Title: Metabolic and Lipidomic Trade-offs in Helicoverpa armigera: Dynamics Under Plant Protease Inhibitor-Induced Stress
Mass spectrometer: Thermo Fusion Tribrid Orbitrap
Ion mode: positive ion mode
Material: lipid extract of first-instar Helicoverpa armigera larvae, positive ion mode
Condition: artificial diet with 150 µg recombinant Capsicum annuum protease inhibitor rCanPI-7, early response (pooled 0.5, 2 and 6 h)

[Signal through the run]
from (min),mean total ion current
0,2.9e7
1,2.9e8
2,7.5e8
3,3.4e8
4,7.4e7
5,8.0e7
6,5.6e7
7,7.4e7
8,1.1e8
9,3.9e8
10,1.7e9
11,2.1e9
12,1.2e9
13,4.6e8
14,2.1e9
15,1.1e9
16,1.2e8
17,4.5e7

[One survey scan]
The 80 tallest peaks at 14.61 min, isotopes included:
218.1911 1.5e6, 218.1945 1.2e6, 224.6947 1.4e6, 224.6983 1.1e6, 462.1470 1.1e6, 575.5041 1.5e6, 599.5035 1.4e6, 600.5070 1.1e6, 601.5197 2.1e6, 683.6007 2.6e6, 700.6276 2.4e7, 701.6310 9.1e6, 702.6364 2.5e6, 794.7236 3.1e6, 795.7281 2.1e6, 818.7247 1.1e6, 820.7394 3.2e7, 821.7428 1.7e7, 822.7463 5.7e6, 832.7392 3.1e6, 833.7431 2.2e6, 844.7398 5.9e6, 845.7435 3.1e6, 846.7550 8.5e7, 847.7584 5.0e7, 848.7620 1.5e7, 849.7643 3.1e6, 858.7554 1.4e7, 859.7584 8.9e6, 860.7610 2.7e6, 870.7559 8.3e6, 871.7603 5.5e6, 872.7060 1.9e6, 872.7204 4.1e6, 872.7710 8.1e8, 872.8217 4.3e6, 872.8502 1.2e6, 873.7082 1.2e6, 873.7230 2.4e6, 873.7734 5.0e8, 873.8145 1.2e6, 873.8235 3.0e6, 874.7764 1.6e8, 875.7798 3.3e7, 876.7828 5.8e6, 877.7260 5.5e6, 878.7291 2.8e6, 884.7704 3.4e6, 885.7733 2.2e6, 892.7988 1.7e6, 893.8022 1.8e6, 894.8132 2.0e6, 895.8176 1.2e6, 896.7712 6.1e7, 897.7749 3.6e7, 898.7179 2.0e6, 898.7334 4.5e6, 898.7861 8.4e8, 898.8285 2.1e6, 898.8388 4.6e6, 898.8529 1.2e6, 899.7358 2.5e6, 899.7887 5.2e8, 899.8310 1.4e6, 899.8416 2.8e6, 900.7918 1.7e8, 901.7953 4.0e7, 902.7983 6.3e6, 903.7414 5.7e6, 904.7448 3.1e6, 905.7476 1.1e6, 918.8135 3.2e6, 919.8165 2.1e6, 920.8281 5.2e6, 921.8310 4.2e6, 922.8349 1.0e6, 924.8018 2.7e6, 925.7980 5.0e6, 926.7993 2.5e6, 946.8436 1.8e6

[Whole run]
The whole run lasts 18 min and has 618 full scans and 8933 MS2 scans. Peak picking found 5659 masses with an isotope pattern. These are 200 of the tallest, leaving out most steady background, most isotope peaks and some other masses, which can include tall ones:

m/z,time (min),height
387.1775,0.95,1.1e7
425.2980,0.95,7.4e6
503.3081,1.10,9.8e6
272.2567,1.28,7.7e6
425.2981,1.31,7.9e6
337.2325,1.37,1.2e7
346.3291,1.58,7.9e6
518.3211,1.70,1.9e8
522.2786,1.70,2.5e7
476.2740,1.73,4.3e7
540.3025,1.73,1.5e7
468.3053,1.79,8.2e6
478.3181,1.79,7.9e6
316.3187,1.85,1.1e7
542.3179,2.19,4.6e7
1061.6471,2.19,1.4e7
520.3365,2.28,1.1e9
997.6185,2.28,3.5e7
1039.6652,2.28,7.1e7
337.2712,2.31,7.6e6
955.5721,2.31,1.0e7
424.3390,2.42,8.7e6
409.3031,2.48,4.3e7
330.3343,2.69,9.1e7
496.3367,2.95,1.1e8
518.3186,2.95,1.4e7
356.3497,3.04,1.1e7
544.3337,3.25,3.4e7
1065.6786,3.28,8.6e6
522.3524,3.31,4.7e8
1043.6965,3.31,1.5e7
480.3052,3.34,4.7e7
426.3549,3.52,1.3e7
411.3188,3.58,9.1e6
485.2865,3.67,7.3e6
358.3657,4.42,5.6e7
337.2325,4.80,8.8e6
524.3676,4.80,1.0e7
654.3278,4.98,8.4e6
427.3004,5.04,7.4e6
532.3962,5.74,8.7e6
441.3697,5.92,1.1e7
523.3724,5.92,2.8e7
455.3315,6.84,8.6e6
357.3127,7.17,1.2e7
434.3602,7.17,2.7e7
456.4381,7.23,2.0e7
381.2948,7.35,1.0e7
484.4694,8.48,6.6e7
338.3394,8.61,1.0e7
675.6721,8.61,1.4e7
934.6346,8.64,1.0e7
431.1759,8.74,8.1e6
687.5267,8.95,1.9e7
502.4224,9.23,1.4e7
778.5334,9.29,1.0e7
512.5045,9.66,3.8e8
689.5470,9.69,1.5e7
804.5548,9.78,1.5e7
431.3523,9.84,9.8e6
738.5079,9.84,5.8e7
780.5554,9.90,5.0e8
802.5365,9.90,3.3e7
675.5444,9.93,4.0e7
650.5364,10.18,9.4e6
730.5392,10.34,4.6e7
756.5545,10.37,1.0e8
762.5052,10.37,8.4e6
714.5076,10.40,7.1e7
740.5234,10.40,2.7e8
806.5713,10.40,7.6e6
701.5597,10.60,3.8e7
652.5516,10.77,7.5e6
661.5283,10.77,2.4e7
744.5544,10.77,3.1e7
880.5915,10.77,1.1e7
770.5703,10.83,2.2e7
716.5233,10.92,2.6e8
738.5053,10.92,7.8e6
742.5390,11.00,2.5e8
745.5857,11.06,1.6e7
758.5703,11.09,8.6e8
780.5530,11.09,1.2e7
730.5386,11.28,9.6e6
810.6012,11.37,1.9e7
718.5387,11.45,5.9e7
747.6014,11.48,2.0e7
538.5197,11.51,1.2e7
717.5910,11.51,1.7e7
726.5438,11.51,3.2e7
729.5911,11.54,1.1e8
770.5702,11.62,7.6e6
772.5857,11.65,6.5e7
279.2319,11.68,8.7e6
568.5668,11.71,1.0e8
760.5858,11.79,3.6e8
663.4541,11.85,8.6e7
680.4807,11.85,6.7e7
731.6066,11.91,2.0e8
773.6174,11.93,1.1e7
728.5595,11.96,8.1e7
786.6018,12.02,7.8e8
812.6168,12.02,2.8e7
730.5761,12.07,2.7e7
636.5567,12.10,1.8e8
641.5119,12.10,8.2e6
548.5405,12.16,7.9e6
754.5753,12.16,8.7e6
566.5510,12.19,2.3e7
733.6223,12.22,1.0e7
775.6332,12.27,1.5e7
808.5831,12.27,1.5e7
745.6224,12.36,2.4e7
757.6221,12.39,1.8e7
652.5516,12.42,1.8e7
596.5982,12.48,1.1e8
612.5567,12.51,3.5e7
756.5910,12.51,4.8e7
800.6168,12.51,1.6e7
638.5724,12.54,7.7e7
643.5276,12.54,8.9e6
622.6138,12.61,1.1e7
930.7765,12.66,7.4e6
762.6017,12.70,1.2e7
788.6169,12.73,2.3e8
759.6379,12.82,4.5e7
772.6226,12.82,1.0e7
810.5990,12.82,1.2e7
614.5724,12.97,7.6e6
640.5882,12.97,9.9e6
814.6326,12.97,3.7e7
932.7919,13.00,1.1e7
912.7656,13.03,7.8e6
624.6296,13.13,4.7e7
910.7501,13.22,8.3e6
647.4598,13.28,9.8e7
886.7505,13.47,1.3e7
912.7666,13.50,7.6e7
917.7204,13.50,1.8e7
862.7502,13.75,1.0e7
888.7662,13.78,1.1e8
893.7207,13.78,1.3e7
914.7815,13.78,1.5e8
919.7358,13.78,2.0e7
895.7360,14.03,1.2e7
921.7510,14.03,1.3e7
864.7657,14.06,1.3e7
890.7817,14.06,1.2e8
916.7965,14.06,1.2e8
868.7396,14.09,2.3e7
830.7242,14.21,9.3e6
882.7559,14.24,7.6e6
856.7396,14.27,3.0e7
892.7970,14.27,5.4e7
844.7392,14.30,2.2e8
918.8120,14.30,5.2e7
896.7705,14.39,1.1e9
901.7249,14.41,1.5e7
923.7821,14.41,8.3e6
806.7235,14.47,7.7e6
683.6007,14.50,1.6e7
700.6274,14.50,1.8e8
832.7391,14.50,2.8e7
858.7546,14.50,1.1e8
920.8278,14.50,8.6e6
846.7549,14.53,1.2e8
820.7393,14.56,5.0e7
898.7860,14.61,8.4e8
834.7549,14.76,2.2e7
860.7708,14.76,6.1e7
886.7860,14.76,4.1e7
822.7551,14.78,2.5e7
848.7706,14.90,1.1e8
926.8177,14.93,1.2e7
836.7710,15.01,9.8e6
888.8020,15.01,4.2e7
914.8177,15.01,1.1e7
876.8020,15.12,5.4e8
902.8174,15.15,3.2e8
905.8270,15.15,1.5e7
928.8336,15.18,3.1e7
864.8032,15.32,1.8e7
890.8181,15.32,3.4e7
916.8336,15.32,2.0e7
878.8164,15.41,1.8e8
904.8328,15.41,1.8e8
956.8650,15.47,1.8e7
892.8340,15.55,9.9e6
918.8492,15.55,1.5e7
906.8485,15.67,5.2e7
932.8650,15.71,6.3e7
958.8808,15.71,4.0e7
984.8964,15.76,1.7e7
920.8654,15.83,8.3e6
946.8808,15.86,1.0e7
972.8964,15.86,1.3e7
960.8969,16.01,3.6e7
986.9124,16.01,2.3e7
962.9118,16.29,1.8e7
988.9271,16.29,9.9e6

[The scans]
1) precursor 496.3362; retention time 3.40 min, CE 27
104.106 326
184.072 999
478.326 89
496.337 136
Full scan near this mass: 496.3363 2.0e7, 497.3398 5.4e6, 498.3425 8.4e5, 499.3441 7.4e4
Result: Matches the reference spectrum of LPC 16:0: C24H51NO7P, ion [M]+. Branching and the place of the chain on the backbone are not determined.
Peak assignments: 104.106 C5H14NO+ | 184.072 C5H15NO4P+ | 478.326 C24H49NO6P+ | 496.337 C24H51NO7P+ (precursor)

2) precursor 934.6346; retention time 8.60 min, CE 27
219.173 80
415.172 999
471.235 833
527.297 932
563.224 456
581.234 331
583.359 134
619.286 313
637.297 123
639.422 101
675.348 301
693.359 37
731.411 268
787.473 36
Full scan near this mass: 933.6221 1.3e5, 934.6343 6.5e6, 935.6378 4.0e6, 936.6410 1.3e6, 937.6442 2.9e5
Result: Tentatively CC(C)(C)c1cc(CCC(=O)OCC(CO)(COC(=O)CCc2cc(C(C)(C)C)c(O)c(C(C)(C)C)c2)COC(=O)CCc2cc(C(C)(C)C)c(O)c(C(C)(C)C)c2)cc(C(C)(C)C)c1O (C56H84O10, [M+NH4]+).
Peak assignments: 219.173 C15H23O+ | 415.172 C23H27O7+ | 471.235 C27H35O7+ | 527.297 C31H43O7+ | 581.234 C32H37O10+ | 583.359 C35H51O7+ | 637.297 C36H45O10+ | 639.422 C39H59O7+
Possible structures for C56H84O10 [M+NH4]+ (probability): CC(C)(C)c1cc(CCC(=O)OCC(CO)(COC(=O)CCc2cc(C(C)(C)C)c(O)c(C(C)(C)C)c2)COC(=O)CCc2cc(C(C)(C)C)c(O)c(C(C)(C)C)c2)cc(C(C)(C)C)c1O: 0.70 | other: 0.30

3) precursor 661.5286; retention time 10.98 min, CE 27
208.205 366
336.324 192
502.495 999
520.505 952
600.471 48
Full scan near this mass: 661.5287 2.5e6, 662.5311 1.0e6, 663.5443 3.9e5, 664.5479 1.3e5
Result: Level 3: C36H73N2O6P | [M+H]+ | PE-Cer 14:1;O2/20:0 or isomer. Double-bond positions are not determined.
Peak assignments: 502.495 C34H64NO+ | 520.505 C34H66NO2+ | 600.471 C34H67NO5P+

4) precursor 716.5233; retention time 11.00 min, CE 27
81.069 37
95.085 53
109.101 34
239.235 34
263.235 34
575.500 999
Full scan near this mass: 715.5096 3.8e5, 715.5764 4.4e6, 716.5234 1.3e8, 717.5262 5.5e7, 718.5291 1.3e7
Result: PE 34:2, C39H74NO8P, [M+H]+; phosphatidylethanolamine by its class-specific fragments. Only the total of carbons and double bonds is known.
Peak assignments: 95.085 C7H11+ | 575.500 C37H67O4+

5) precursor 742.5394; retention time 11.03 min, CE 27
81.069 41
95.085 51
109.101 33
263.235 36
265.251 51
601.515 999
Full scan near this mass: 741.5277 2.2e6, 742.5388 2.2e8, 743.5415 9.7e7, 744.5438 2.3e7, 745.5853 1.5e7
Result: phosphatidylethanolamine; PE 36:3; C41H76NO8P; [M+H]+. Sum composition; the individual chains are not resolved.
Peak assignments: 81.069 C6H9+ | 95.085 C7H11+ | 265.251 C18H33O+ | 601.515 C39H69O4+

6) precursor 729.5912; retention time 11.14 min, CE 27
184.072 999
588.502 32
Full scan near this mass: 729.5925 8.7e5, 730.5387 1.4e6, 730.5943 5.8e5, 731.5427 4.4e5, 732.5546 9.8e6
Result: [M+H]+ of SM 36:2;O2, C41H81N2O6P.
Peak assignments: 184.072 C5H15NO4P+

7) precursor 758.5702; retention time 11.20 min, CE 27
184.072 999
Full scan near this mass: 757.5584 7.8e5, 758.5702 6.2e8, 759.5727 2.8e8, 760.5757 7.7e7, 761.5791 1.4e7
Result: [M+H]+ of PC 34:2, C42H80NO8P.
Peak assignments: 184.072 C5H15NO4P+

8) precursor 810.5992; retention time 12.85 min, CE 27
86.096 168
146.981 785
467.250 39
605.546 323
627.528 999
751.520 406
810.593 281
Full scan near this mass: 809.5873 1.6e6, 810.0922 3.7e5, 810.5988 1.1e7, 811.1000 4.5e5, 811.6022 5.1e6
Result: [M+Na]+ of PC 36:1, C44H86NO8P. Another ion of the same compound would help confirm this.
Peak assignments: 86.096 C5H12N+ | 146.981 C2H5NaO4P+ | 751.520 C41H77NaO8P+ | 810.593 C44H86NNaO8P+ (precursor)

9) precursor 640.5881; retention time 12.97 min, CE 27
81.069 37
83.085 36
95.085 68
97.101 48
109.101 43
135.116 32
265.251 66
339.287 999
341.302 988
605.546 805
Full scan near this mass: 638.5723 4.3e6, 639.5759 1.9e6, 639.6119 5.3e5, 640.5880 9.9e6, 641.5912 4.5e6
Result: DG 18:0_18:1, C39H74O5, [M+NH4]+; diacylglycerol by its class-specific fragments.
Peak assignments: 95.085 C7H11+ | 97.101 C7H13+ | 109.101 C8H13+ | 265.251 C18H33O+ | 339.287 C21H39O3+ | 341.302 C21H41O3+ | 605.546 C39H73O4+

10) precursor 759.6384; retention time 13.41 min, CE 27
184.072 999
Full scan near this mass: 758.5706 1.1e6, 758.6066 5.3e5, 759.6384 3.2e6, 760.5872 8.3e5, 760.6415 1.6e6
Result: [M+H]+ of SM 38:1;O2, C43H87N2O6P.
Peak assignments: 184.072 C5H15NO4P+

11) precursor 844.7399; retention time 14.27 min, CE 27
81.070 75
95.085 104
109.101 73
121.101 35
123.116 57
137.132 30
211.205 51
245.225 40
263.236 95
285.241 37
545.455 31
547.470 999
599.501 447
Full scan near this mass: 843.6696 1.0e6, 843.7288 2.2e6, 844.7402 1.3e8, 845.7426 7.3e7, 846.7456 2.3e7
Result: Level 3: TG 50:4 | C53H94O6 | [M+NH4]+. Sum composition; the individual chains are not resolved.
Peak assignments: 81.070 C6H9+ | 95.085 C7H11+ | 109.101 C8H13+ | 123.116 C9H15+ | 211.205 C14H27O+ | 245.225 C18H29+ | 263.236 C18H31O+ | 547.470 C35H63O4+ | 599.501 C39H67O4+

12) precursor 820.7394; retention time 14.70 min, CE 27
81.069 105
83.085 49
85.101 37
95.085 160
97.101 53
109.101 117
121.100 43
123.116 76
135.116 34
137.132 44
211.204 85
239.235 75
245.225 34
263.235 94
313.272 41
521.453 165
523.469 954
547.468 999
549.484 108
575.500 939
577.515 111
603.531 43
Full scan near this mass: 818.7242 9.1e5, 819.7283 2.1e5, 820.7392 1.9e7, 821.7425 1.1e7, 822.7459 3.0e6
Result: triacylglycerol; TG 48:2; C51H94O6; [M+NH4]+.
Peak assignments: 81.069 C6H9+ | 83.085 C6H11+ | 95.085 C7H11+ | 97.101 C7H13+ | 109.101 C8H13+ | 121.100 C9H13+ | 123.116 C9H15+ | 137.132 C10H17+ | 211.204 C14H27O+ | 239.235 C16H31O+ | 263.235 C18H31O+ | 313.272 C19H37O3+ | 521.453 C33H61O4+ | 523.469 C33H63O4+ | 547.468 C35H63O4+ | 549.484 C35H65O4+ | 575.500 C37H67O4+ | 577.515 C37H69O4+ | 603.531 C39H71O4+

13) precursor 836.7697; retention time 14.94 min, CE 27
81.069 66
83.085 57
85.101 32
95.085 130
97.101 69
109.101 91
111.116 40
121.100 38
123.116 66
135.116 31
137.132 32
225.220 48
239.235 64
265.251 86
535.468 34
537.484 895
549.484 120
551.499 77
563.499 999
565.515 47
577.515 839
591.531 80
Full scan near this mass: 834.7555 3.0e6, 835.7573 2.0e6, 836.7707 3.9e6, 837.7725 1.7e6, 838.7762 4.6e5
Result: [M+NH4]+ of TG 49:1, C52H98O6 (rule-based lipid annotation). Only the total of carbons and double bonds is known.
Peak assignments: 81.069 C6H9+ | 83.085 C6H11+ | 95.085 C7H11+ | 97.101 C7H13+ | 109.101 C8H13+ | 111.116 C8H15+ | 123.116 C9H15+ | 225.220 C15H29O+ | 239.235 C16H31O+ | 265.251 C18H33O+ | 537.484 C34H65O4+ | 549.484 C35H65O4+ | 551.499 C35H67O4+ | 563.499 C36H67O4+ | 565.515 C36H69O4+ | 577.515 C37H69O4+ | 591.531 C38H71O4+

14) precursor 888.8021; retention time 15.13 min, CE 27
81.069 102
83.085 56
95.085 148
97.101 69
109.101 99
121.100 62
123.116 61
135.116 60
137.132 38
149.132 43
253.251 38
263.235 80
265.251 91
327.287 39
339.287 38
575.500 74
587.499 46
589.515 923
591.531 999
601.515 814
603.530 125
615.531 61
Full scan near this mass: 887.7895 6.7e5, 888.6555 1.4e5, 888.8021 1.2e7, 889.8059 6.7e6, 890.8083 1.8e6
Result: Lipid: TG 53:3 (C56H102O6, [M+NH4]+). Sum composition; the individual chains are not resolved.
Peak assignments: 81.069 C6H9+ | 83.085 C6H11+ | 95.085 C7H11+ | 97.101 C7H13+ | 109.101 C8H13+ | 121.100 C9H13+ | 123.116 C9H15+ | 135.116 C10H15+ | 149.132 C11H17+ | 263.235 C18H31O+ | 265.251 C18H33O+ | 575.500 C37H67O4+ | 587.499 C38H67O4+ | 589.515 C38H69O4+ | 591.531 C38H71O4+ | 601.515 C39H69O4+ | 603.530 C39H71O4+ | 615.531 C40H71O4+

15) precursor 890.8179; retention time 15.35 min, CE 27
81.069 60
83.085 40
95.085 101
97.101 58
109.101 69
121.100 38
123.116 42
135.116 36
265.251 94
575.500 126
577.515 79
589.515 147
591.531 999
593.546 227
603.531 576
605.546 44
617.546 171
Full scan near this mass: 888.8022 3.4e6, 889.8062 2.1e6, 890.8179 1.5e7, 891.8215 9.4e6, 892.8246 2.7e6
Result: triacylglycerol; TG 53:2; C56H104O6; [M+NH4]+.
Peak assignments: 81.069 C6H9+ | 83.085 C6H11+ | 95.085 C7H11+ | 97.101 C7H13+ | 109.101 C8H13+ | 123.116 C9H15+ | 265.251 C18H33O+ | 575.500 C37H67O4+ | 577.515 C37H69O4+ | 589.515 C38H69O4+ | 591.531 C38H71O4+ | 593.546 C38H73O4+ | 603.531 C39H71O4+ | 605.546 C39H73O4+ | 617.546 C40H73O4+

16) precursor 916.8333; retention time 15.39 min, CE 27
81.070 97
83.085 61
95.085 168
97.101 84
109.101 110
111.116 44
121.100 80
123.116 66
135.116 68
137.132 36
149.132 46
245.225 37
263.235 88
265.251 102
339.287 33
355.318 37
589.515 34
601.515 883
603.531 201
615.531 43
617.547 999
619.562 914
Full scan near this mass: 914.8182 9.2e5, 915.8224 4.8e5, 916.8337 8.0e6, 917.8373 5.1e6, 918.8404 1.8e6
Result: Level 3: TG 55:3 | C58H106O6 | [M+NH4]+. Only the total of carbons and double bonds is known.
Peak assignments: 81.070 C6H9+ | 83.085 C6H11+ | 95.085 C7H11+ | 97.101 C7H13+ | 109.101 C8H13+ | 111.116 C8H15+ | 121.100 C9H13+ | 123.116 C9H15+ | 135.116 C10H15+ | 149.132 C11H17+ | 263.235 C18H31O+ | 265.251 C18H33O+ | 601.515 C39H69O4+ | 603.531 C39H71O4+ | 615.531 C40H71O4+ | 617.547 C40H73O4+ | 619.562 C40H75O4+

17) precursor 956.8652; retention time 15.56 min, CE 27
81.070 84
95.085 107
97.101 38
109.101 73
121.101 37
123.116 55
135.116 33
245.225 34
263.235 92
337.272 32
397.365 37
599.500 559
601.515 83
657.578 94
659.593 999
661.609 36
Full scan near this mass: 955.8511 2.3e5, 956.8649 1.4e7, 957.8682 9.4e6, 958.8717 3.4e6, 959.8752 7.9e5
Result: triacylglycerol; TG 58:4; C61H110O6; [M+NH4]+.
Peak assignments: 81.070 C6H9+ | 95.085 C7H11+ | 109.101 C8H13+ | 123.116 C9H15+ | 263.235 C18H31O+ | 599.500 C39H67O4+ | 601.515 C39H69O4+ | 657.578 C43H77O4+ | 659.593 C43H79O4+

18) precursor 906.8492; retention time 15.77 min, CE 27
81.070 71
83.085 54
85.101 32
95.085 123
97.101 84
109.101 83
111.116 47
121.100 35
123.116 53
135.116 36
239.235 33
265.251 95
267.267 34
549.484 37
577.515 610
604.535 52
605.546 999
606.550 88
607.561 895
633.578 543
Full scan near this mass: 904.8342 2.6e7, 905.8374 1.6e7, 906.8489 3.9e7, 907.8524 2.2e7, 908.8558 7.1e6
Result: triacylglycerol; TG 54:1; C57H108O6; [M+NH4]+.
Peak assignments: 81.070 C6H9+ | 83.085 C6H11+ | 95.085 C7H11+ | 97.101 C7H13+ | 109.101 C8H13+ | 111.116 C8H15+ | 123.116 C9H15+ | 265.251 C18H33O+ | 577.515 C37H69O4+ | 605.546 C39H73O4+ | 607.561 C39H75O4+ | 633.578 C41H77O4+

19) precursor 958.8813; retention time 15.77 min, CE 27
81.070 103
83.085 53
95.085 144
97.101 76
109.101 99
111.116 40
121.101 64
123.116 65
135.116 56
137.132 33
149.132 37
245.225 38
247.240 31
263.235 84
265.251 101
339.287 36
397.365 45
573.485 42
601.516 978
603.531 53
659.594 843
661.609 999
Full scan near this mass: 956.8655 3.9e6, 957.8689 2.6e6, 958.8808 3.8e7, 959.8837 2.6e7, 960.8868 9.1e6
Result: Level 3: TG 58:3 | C61H112O6 | [M+NH4]+.
Peak assignments: 81.070 C6H9+ | 83.085 C6H11+ | 95.085 C7H11+ | 97.101 C7H13+ | 109.101 C8H13+ | 121.101 C9H13+ | 123.116 C9H15+ | 135.116 C10H15+ | 263.235 C18H31O+ | 265.251 C18H33O+ | 397.365 C25H49O3+ | 573.485 C37H65O4+ | 601.516 C39H69O4+ | 603.531 C39H71O4+ | 659.594 C43H79O4+ | 661.609 C43H81O4+

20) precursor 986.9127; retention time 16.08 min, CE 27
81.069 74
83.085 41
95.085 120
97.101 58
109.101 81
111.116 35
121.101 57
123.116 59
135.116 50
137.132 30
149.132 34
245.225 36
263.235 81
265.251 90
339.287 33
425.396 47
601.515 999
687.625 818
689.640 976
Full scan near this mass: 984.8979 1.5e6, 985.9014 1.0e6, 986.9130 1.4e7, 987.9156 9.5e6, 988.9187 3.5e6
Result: [M+NH4]+ of TG 60:3, C63H116O6 (rule-based lipid annotation). Sum composition; the individual chains are not resolved.
Peak assignments: 81.069 C6H9+ | 83.085 C6H11+ | 95.085 C7H11+ | 97.101 C7H13+ | 109.101 C8H13+ | 121.101 C9H13+ | 123.116 C9H15+ | 135.116 C10H15+ | 263.235 C18H31O+ | 265.251 C18H33O+ | 425.396 C27H53O3+ | 601.515 C39H69O4+ | 687.625 C45H83O4+ | 689.640 C45H85O4+

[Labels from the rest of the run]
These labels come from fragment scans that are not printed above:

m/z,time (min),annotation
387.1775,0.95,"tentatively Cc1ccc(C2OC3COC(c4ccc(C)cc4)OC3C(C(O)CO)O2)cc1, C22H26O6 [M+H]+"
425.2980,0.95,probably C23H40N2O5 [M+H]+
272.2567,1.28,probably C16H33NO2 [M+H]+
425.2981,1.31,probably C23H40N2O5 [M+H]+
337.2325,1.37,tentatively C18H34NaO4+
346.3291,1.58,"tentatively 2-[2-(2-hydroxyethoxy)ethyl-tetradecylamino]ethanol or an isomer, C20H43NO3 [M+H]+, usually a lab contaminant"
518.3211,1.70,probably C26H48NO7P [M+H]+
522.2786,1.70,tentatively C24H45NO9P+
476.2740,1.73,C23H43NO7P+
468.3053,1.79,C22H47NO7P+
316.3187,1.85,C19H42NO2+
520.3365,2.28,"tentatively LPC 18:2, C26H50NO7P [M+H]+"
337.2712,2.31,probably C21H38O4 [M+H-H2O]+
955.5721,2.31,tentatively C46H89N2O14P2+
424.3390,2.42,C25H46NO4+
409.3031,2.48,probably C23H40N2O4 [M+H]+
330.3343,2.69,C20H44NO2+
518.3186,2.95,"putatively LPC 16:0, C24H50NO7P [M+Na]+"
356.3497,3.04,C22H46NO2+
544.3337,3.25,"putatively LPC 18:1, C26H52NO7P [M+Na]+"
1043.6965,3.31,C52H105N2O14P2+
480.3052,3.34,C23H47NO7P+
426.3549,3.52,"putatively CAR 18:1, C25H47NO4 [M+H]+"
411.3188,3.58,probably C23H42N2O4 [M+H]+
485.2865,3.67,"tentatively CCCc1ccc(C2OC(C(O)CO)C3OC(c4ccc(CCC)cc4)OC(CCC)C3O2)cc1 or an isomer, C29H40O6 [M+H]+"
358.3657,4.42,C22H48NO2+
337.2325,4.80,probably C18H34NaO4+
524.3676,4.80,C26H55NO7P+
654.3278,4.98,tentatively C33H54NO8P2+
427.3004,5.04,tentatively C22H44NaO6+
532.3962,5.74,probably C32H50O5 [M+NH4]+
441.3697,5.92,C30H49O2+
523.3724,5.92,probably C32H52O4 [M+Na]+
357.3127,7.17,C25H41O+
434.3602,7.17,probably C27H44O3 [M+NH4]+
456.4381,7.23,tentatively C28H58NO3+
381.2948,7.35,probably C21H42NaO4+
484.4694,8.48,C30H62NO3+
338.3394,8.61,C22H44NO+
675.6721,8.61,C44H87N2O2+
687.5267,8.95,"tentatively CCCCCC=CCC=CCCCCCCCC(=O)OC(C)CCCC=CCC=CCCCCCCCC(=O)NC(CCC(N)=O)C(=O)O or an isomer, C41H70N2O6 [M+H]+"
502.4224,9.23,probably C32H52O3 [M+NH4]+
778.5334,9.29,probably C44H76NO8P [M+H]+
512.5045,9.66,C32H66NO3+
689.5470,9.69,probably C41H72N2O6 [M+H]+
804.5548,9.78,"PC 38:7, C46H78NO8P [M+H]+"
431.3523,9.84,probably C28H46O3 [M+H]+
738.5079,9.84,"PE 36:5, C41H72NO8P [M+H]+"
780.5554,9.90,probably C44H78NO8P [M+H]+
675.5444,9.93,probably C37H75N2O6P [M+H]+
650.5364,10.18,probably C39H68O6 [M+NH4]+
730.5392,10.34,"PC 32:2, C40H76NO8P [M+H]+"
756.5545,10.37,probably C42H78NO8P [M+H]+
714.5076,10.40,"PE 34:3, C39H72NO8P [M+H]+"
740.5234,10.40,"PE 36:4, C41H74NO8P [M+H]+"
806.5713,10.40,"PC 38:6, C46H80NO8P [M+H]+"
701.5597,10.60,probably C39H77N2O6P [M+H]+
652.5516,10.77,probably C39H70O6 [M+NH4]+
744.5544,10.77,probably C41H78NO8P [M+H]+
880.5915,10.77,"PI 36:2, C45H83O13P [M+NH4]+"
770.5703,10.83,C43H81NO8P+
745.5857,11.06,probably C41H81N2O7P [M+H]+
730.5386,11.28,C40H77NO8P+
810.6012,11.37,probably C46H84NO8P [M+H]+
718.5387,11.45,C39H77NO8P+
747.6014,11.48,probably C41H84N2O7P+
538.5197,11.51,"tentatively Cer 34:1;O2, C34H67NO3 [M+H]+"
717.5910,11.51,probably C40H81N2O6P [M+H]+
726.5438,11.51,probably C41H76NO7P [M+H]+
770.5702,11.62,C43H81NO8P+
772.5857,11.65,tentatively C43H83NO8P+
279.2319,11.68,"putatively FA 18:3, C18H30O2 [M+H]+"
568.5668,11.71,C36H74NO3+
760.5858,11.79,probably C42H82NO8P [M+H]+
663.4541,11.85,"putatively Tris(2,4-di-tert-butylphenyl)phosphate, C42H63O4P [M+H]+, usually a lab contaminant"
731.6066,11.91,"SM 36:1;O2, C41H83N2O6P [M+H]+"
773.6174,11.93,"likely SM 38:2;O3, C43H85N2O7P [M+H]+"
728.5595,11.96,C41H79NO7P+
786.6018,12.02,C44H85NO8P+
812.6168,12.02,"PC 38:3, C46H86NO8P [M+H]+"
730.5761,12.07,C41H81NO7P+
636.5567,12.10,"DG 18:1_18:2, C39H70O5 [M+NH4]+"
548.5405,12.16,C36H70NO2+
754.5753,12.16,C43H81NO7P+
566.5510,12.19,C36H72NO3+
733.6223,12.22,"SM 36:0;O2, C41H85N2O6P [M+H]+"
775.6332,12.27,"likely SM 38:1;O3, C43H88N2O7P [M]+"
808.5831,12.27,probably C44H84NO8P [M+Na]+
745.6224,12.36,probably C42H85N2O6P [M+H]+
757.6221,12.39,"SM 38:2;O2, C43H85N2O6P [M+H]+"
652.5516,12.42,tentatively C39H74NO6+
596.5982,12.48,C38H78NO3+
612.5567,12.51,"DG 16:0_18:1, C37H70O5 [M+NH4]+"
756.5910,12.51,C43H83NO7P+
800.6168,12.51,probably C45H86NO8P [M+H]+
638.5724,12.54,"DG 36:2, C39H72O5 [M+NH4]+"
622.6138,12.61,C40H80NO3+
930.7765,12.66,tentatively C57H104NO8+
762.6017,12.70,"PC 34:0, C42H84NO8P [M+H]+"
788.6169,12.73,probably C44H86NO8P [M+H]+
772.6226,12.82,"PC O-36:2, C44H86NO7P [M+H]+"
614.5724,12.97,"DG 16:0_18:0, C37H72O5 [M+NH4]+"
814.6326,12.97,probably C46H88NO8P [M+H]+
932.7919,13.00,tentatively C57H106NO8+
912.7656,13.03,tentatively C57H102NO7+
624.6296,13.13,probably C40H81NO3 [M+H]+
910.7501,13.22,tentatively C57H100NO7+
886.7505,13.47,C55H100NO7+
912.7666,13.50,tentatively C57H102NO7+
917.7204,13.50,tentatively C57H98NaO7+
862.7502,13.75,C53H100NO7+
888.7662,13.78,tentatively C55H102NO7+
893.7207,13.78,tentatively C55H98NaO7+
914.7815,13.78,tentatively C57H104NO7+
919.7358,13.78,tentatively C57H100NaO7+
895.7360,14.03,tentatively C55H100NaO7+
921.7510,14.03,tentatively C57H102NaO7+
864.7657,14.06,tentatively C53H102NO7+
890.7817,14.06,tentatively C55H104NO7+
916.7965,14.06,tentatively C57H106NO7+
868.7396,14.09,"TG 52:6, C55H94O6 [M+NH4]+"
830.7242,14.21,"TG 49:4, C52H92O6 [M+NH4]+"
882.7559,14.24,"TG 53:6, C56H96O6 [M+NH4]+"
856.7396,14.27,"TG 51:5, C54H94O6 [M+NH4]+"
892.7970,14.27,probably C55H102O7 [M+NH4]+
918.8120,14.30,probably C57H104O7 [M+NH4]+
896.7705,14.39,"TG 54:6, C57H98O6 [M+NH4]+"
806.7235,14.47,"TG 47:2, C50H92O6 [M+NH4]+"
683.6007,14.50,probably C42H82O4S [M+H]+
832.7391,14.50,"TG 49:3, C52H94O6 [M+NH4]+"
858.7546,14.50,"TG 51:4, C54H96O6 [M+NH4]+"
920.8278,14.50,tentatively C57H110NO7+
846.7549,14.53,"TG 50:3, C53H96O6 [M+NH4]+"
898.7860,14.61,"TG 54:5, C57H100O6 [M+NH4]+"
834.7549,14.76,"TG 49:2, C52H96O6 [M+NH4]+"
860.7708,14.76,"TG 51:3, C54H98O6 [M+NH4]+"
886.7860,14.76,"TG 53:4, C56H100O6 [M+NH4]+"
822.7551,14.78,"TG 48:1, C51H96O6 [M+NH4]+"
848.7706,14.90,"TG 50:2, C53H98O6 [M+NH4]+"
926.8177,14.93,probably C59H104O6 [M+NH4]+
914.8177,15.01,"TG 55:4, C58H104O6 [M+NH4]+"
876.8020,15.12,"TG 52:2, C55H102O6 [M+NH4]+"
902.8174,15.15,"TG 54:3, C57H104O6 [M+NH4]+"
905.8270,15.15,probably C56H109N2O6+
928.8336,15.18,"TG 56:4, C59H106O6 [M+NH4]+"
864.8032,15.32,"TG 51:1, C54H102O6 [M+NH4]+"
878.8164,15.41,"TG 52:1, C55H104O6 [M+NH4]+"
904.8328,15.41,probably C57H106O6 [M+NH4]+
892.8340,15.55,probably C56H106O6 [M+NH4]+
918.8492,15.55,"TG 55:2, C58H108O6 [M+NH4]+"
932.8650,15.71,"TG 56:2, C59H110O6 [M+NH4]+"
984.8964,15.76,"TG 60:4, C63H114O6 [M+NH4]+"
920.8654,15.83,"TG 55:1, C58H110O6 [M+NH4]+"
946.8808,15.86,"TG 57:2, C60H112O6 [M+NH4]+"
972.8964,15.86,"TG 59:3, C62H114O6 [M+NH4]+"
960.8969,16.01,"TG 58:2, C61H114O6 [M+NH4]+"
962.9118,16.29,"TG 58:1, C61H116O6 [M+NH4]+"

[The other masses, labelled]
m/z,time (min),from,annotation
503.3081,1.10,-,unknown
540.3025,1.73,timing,probably [M+Na]+ of the molecule that gives 518.3211 (C26H48NO7P)
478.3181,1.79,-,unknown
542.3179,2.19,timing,probably [M+Na]+ of the molecule that gives 520.3365 (tentatively LPC 18:2)
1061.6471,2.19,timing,probably [2M+Na]+ of the molecule that gives 520.3365 (tentatively LPC 18:2)
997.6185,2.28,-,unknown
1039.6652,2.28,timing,probably [2M+H]+ of the molecule that gives 520.3365 (tentatively LPC 18:2)
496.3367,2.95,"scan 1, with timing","putatively LPC 16:0, C24H51NO7P [M]+, though it may just be [M+H]+ of the molecule that gives 518.3186 (putatively LPC 16:0)"
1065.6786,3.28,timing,probably [2M+Na]+ of the molecule that gives 544.3337 (putatively LPC 18:1)
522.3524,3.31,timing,probably [M+H]+ of the molecule that gives 544.3337 (putatively LPC 18:1)
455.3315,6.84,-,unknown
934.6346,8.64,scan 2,"tentatively CC(C)(C)c1cc(CCC(=O)OCC(CO)(COC(=O)CCc2cc(C(C)(C)C)c(O)c(C(C)(C)C)c2)COC(=O)CCc2cc(C(C)(C)C)c(O)c(C(C)(C)C)c2)cc(C(C)(C)C)c1O, C56H84O10 [M+NH4]+, usually a lab contaminant"
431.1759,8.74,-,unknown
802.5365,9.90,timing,probably [M+Na]+ of the molecule that gives 780.5554 (C44H78NO8P)
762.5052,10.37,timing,probably [M+Na]+ of the molecule that gives 740.5234 (PE 36:4)
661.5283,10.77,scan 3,"tentatively PE-Cer 14:1;O2/20:0 or an isomer, C36H73N2O6P [M+H]+"
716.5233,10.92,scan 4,"PE 34:2, C39H74NO8P [M+H]+"
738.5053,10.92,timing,probably [M+Na]+ of the molecule that gives 716.5233 (PE 34:2)
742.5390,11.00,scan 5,"PE 36:3, C41H76NO8P [M+H]+"
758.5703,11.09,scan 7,"PC 34:2, C42H80NO8P [M+H]+"
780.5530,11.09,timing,probably [M+Na]+ of the molecule that gives 758.5703 (PC 34:2)
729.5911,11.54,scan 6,"SM 36:2;O2, C41H81N2O6P [M+H]+"
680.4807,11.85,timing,"probably [M+NH4]+ of the molecule that gives 663.4541 (putatively Tris(2,4-di-tert-butylphenyl)phosphate), usually a lab contaminant"
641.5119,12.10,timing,probably [M+Na]+ of the molecule that gives 636.5567 (DG 18:1_18:2)
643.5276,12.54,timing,probably [M+Na]+ of the molecule that gives 638.5724 (DG 36:2)
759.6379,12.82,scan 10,"SM 38:1;O2, C43H87N2O6P [M+H]+"
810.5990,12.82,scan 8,"likely PC 36:1, C44H86NO8P [M+Na]+"
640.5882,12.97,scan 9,"DG 18:0_18:1, C39H74O5 [M+NH4]+"
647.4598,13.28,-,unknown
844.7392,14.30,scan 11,"TG 50:4, C53H94O6 [M+NH4]+"
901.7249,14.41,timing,probably [M+Na]+ of the molecule that gives 896.7705 (TG 54:6)
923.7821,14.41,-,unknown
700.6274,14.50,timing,probably [M+NH4]+ of the molecule that gives 683.6007 (C42H82O4S)
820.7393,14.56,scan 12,"TG 48:2, C51H94O6 [M+NH4]+"
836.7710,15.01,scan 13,"TG 49:1, C52H98O6 [M+NH4]+"
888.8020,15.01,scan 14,"TG 53:3, C56H102O6 [M+NH4]+"
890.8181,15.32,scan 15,"TG 53:2, C56H104O6 [M+NH4]+"
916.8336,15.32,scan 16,"TG 55:3, C58H106O6 [M+NH4]+"
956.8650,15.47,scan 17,"TG 58:4, C61H110O6 [M+NH4]+"
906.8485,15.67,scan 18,"TG 54:1, C57H108O6 [M+NH4]+"
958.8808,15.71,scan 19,"TG 58:3, C61H112O6 [M+NH4]+"
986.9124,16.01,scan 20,"TG 60:3, C63H116O6 [M+NH4]+"
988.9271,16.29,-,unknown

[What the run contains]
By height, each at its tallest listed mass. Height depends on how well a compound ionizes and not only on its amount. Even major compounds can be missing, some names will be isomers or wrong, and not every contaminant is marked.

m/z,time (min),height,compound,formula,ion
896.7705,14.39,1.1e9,TG 54:6,C57H98O6,[M+NH4]+
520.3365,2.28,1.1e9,tentatively LPC 18:2,C26H50NO7P,[M+H]+
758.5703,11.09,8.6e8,PC 34:2,C42H80NO8P,[M+H]+
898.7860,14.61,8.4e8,TG 54:5,C57H100O6,[M+NH4]+
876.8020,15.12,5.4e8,TG 52:2,C55H102O6,[M+NH4]+
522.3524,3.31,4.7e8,putatively LPC 18:1,C26H52NO7P,probably [M+H]+
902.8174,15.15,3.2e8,TG 54:3,C57H104O6,[M+NH4]+
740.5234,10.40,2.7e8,PE 36:4,C41H74NO8P,[M+H]+
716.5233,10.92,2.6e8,PE 34:2,C39H74NO8P,[M+H]+
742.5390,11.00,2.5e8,PE 36:3,C41H76NO8P,[M+H]+
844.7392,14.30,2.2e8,TG 50:4,C53H94O6,[M+NH4]+
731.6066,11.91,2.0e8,SM 36:1;O2,C41H83N2O6P,[M+H]+
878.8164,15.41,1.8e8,TG 52:1,C55H104O6,[M+NH4]+
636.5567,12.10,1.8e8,DG 18:1_18:2,C39H70O5,[M+NH4]+
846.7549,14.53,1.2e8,TG 50:3,C53H96O6,[M+NH4]+
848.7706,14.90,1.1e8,TG 50:2,C53H98O6,[M+NH4]+
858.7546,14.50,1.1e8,TG 51:4,C54H96O6,[M+NH4]+
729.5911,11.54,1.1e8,SM 36:2;O2,C41H81N2O6P,[M+H]+
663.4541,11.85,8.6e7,"putatively Tris(2,4-di-tert-butylphenyl)phosphate, usually a lab contaminant",C42H63O4P,[M+H]+
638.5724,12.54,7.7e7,DG 36:2,C39H72O5,[M+NH4]+
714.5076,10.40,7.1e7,PE 34:3,C39H72NO8P,[M+H]+
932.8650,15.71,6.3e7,TG 56:2,C59H110O6,[M+NH4]+
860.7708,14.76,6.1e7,TG 51:3,C54H98O6,[M+NH4]+
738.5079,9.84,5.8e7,PE 36:5,C41H72NO8P,[M+H]+
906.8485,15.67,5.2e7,TG 54:1,C57H108O6,[M+NH4]+
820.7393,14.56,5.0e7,TG 48:2,C51H94O6,[M+NH4]+
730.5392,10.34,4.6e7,PC 32:2,C40H76NO8P,[M+H]+
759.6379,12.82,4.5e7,SM 38:1;O2,C43H87N2O6P,[M+H]+
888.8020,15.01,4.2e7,TG 53:3,C56H102O6,[M+NH4]+
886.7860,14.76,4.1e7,TG 53:4,C56H100O6,[M+NH4]+
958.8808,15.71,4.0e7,TG 58:3,C61H112O6,[M+NH4]+
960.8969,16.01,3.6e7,TG 58:2,C61H114O6,[M+NH4]+
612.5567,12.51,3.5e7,DG 16:0_18:1,C37H70O5,[M+NH4]+
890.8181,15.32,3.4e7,TG 53:2,C56H104O6,[M+NH4]+
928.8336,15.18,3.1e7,TG 56:4,C59H106O6,[M+NH4]+
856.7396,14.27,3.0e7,TG 51:5,C54H94O6,[M+NH4]+
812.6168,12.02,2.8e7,PC 38:3,C46H86NO8P,[M+H]+
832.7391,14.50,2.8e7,TG 49:3,C52H94O6,[M+NH4]+
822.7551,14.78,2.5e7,TG 48:1,C51H96O6,[M+NH4]+
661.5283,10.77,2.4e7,tentatively PE-Cer 14:1;O2/20:0 or an isomer,C36H73N2O6P,[M+H]+
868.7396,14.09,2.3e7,TG 52:6,C55H94O6,[M+NH4]+
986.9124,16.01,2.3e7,TG 60:3,C63H116O6,[M+NH4]+
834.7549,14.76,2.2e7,TG 49:2,C52H96O6,[M+NH4]+
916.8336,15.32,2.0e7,TG 55:3,C58H106O6,[M+NH4]+
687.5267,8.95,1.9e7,tentatively CCCCCC=CCC=CCCCCCCCC(=O)OC(C)CCCC=CCC=CCCCCCCCC(=O)NC(CCC(N)=O)C(=O)O or an isomer,C41H70N2O6,[M+H]+
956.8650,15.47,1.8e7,TG 58:4,C61H110O6,[M+NH4]+
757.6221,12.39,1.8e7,SM 38:2;O2,C43H85N2O6P,[M+H]+
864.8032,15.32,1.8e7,TG 51:1,C54H102O6,[M+NH4]+
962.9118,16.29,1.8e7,TG 58:1,C61H116O6,[M+NH4]+
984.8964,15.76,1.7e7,TG 60:4,C63H114O6,[M+NH4]+
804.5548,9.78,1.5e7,PC 38:7,C46H78NO8P,[M+H]+
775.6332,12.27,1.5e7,likely SM 38:1;O3,C43H88N2O7P,[M]+
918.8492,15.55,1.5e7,TG 55:2,C58H108O6,[M+NH4]+
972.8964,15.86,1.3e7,TG 59:3,C62H114O6,[M+NH4]+
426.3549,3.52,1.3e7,putatively CAR 18:1,C25H47NO4,[M+H]+
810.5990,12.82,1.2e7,likely PC 36:1,C44H86NO8P,[M+Na]+
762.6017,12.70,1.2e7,PC 34:0,C42H84NO8P,[M+H]+
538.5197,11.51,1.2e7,tentatively Cer 34:1;O2,C34H67NO3,[M+H]+
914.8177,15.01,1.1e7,TG 55:4,C58H104O6,[M+NH4]+
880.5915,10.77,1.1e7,PI 36:2,C45H83O13P,[M+NH4]+
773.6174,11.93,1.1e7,likely SM 38:2;O3,C43H85N2O7P,[M+H]+
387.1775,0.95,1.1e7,tentatively Cc1ccc(C2OC3COC(c4ccc(C)cc4)OC3C(C(O)CO)O2)cc1,C22H26O6,[M+H]+
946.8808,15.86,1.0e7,TG 57:2,C60H112O6,[M+NH4]+
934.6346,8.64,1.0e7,"tentatively CC(C)(C)c1cc(CCC(=O)OCC(CO)(COC(=O)CCc2cc(C(C)(C)C)c(O)c(C(C)(C)C)c2)COC(=O)CCc2cc(C(C)(C)C)c(O)c(C(C)(C)C)c2)cc(C(C)(C)C)c1O, usually a lab contaminant",C56H84O10,[M+NH4]+
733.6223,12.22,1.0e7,SM 36:0;O2,C41H85N2O6P,[M+H]+
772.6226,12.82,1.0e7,PC O-36:2,C44H86NO7P,[M+H]+
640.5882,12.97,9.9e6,DG 18:0_18:1,C39H74O5,[M+NH4]+
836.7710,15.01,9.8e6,TG 49:1,C52H98O6,[M+NH4]+
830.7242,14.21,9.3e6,TG 49:4,C52H92O6,[M+NH4]+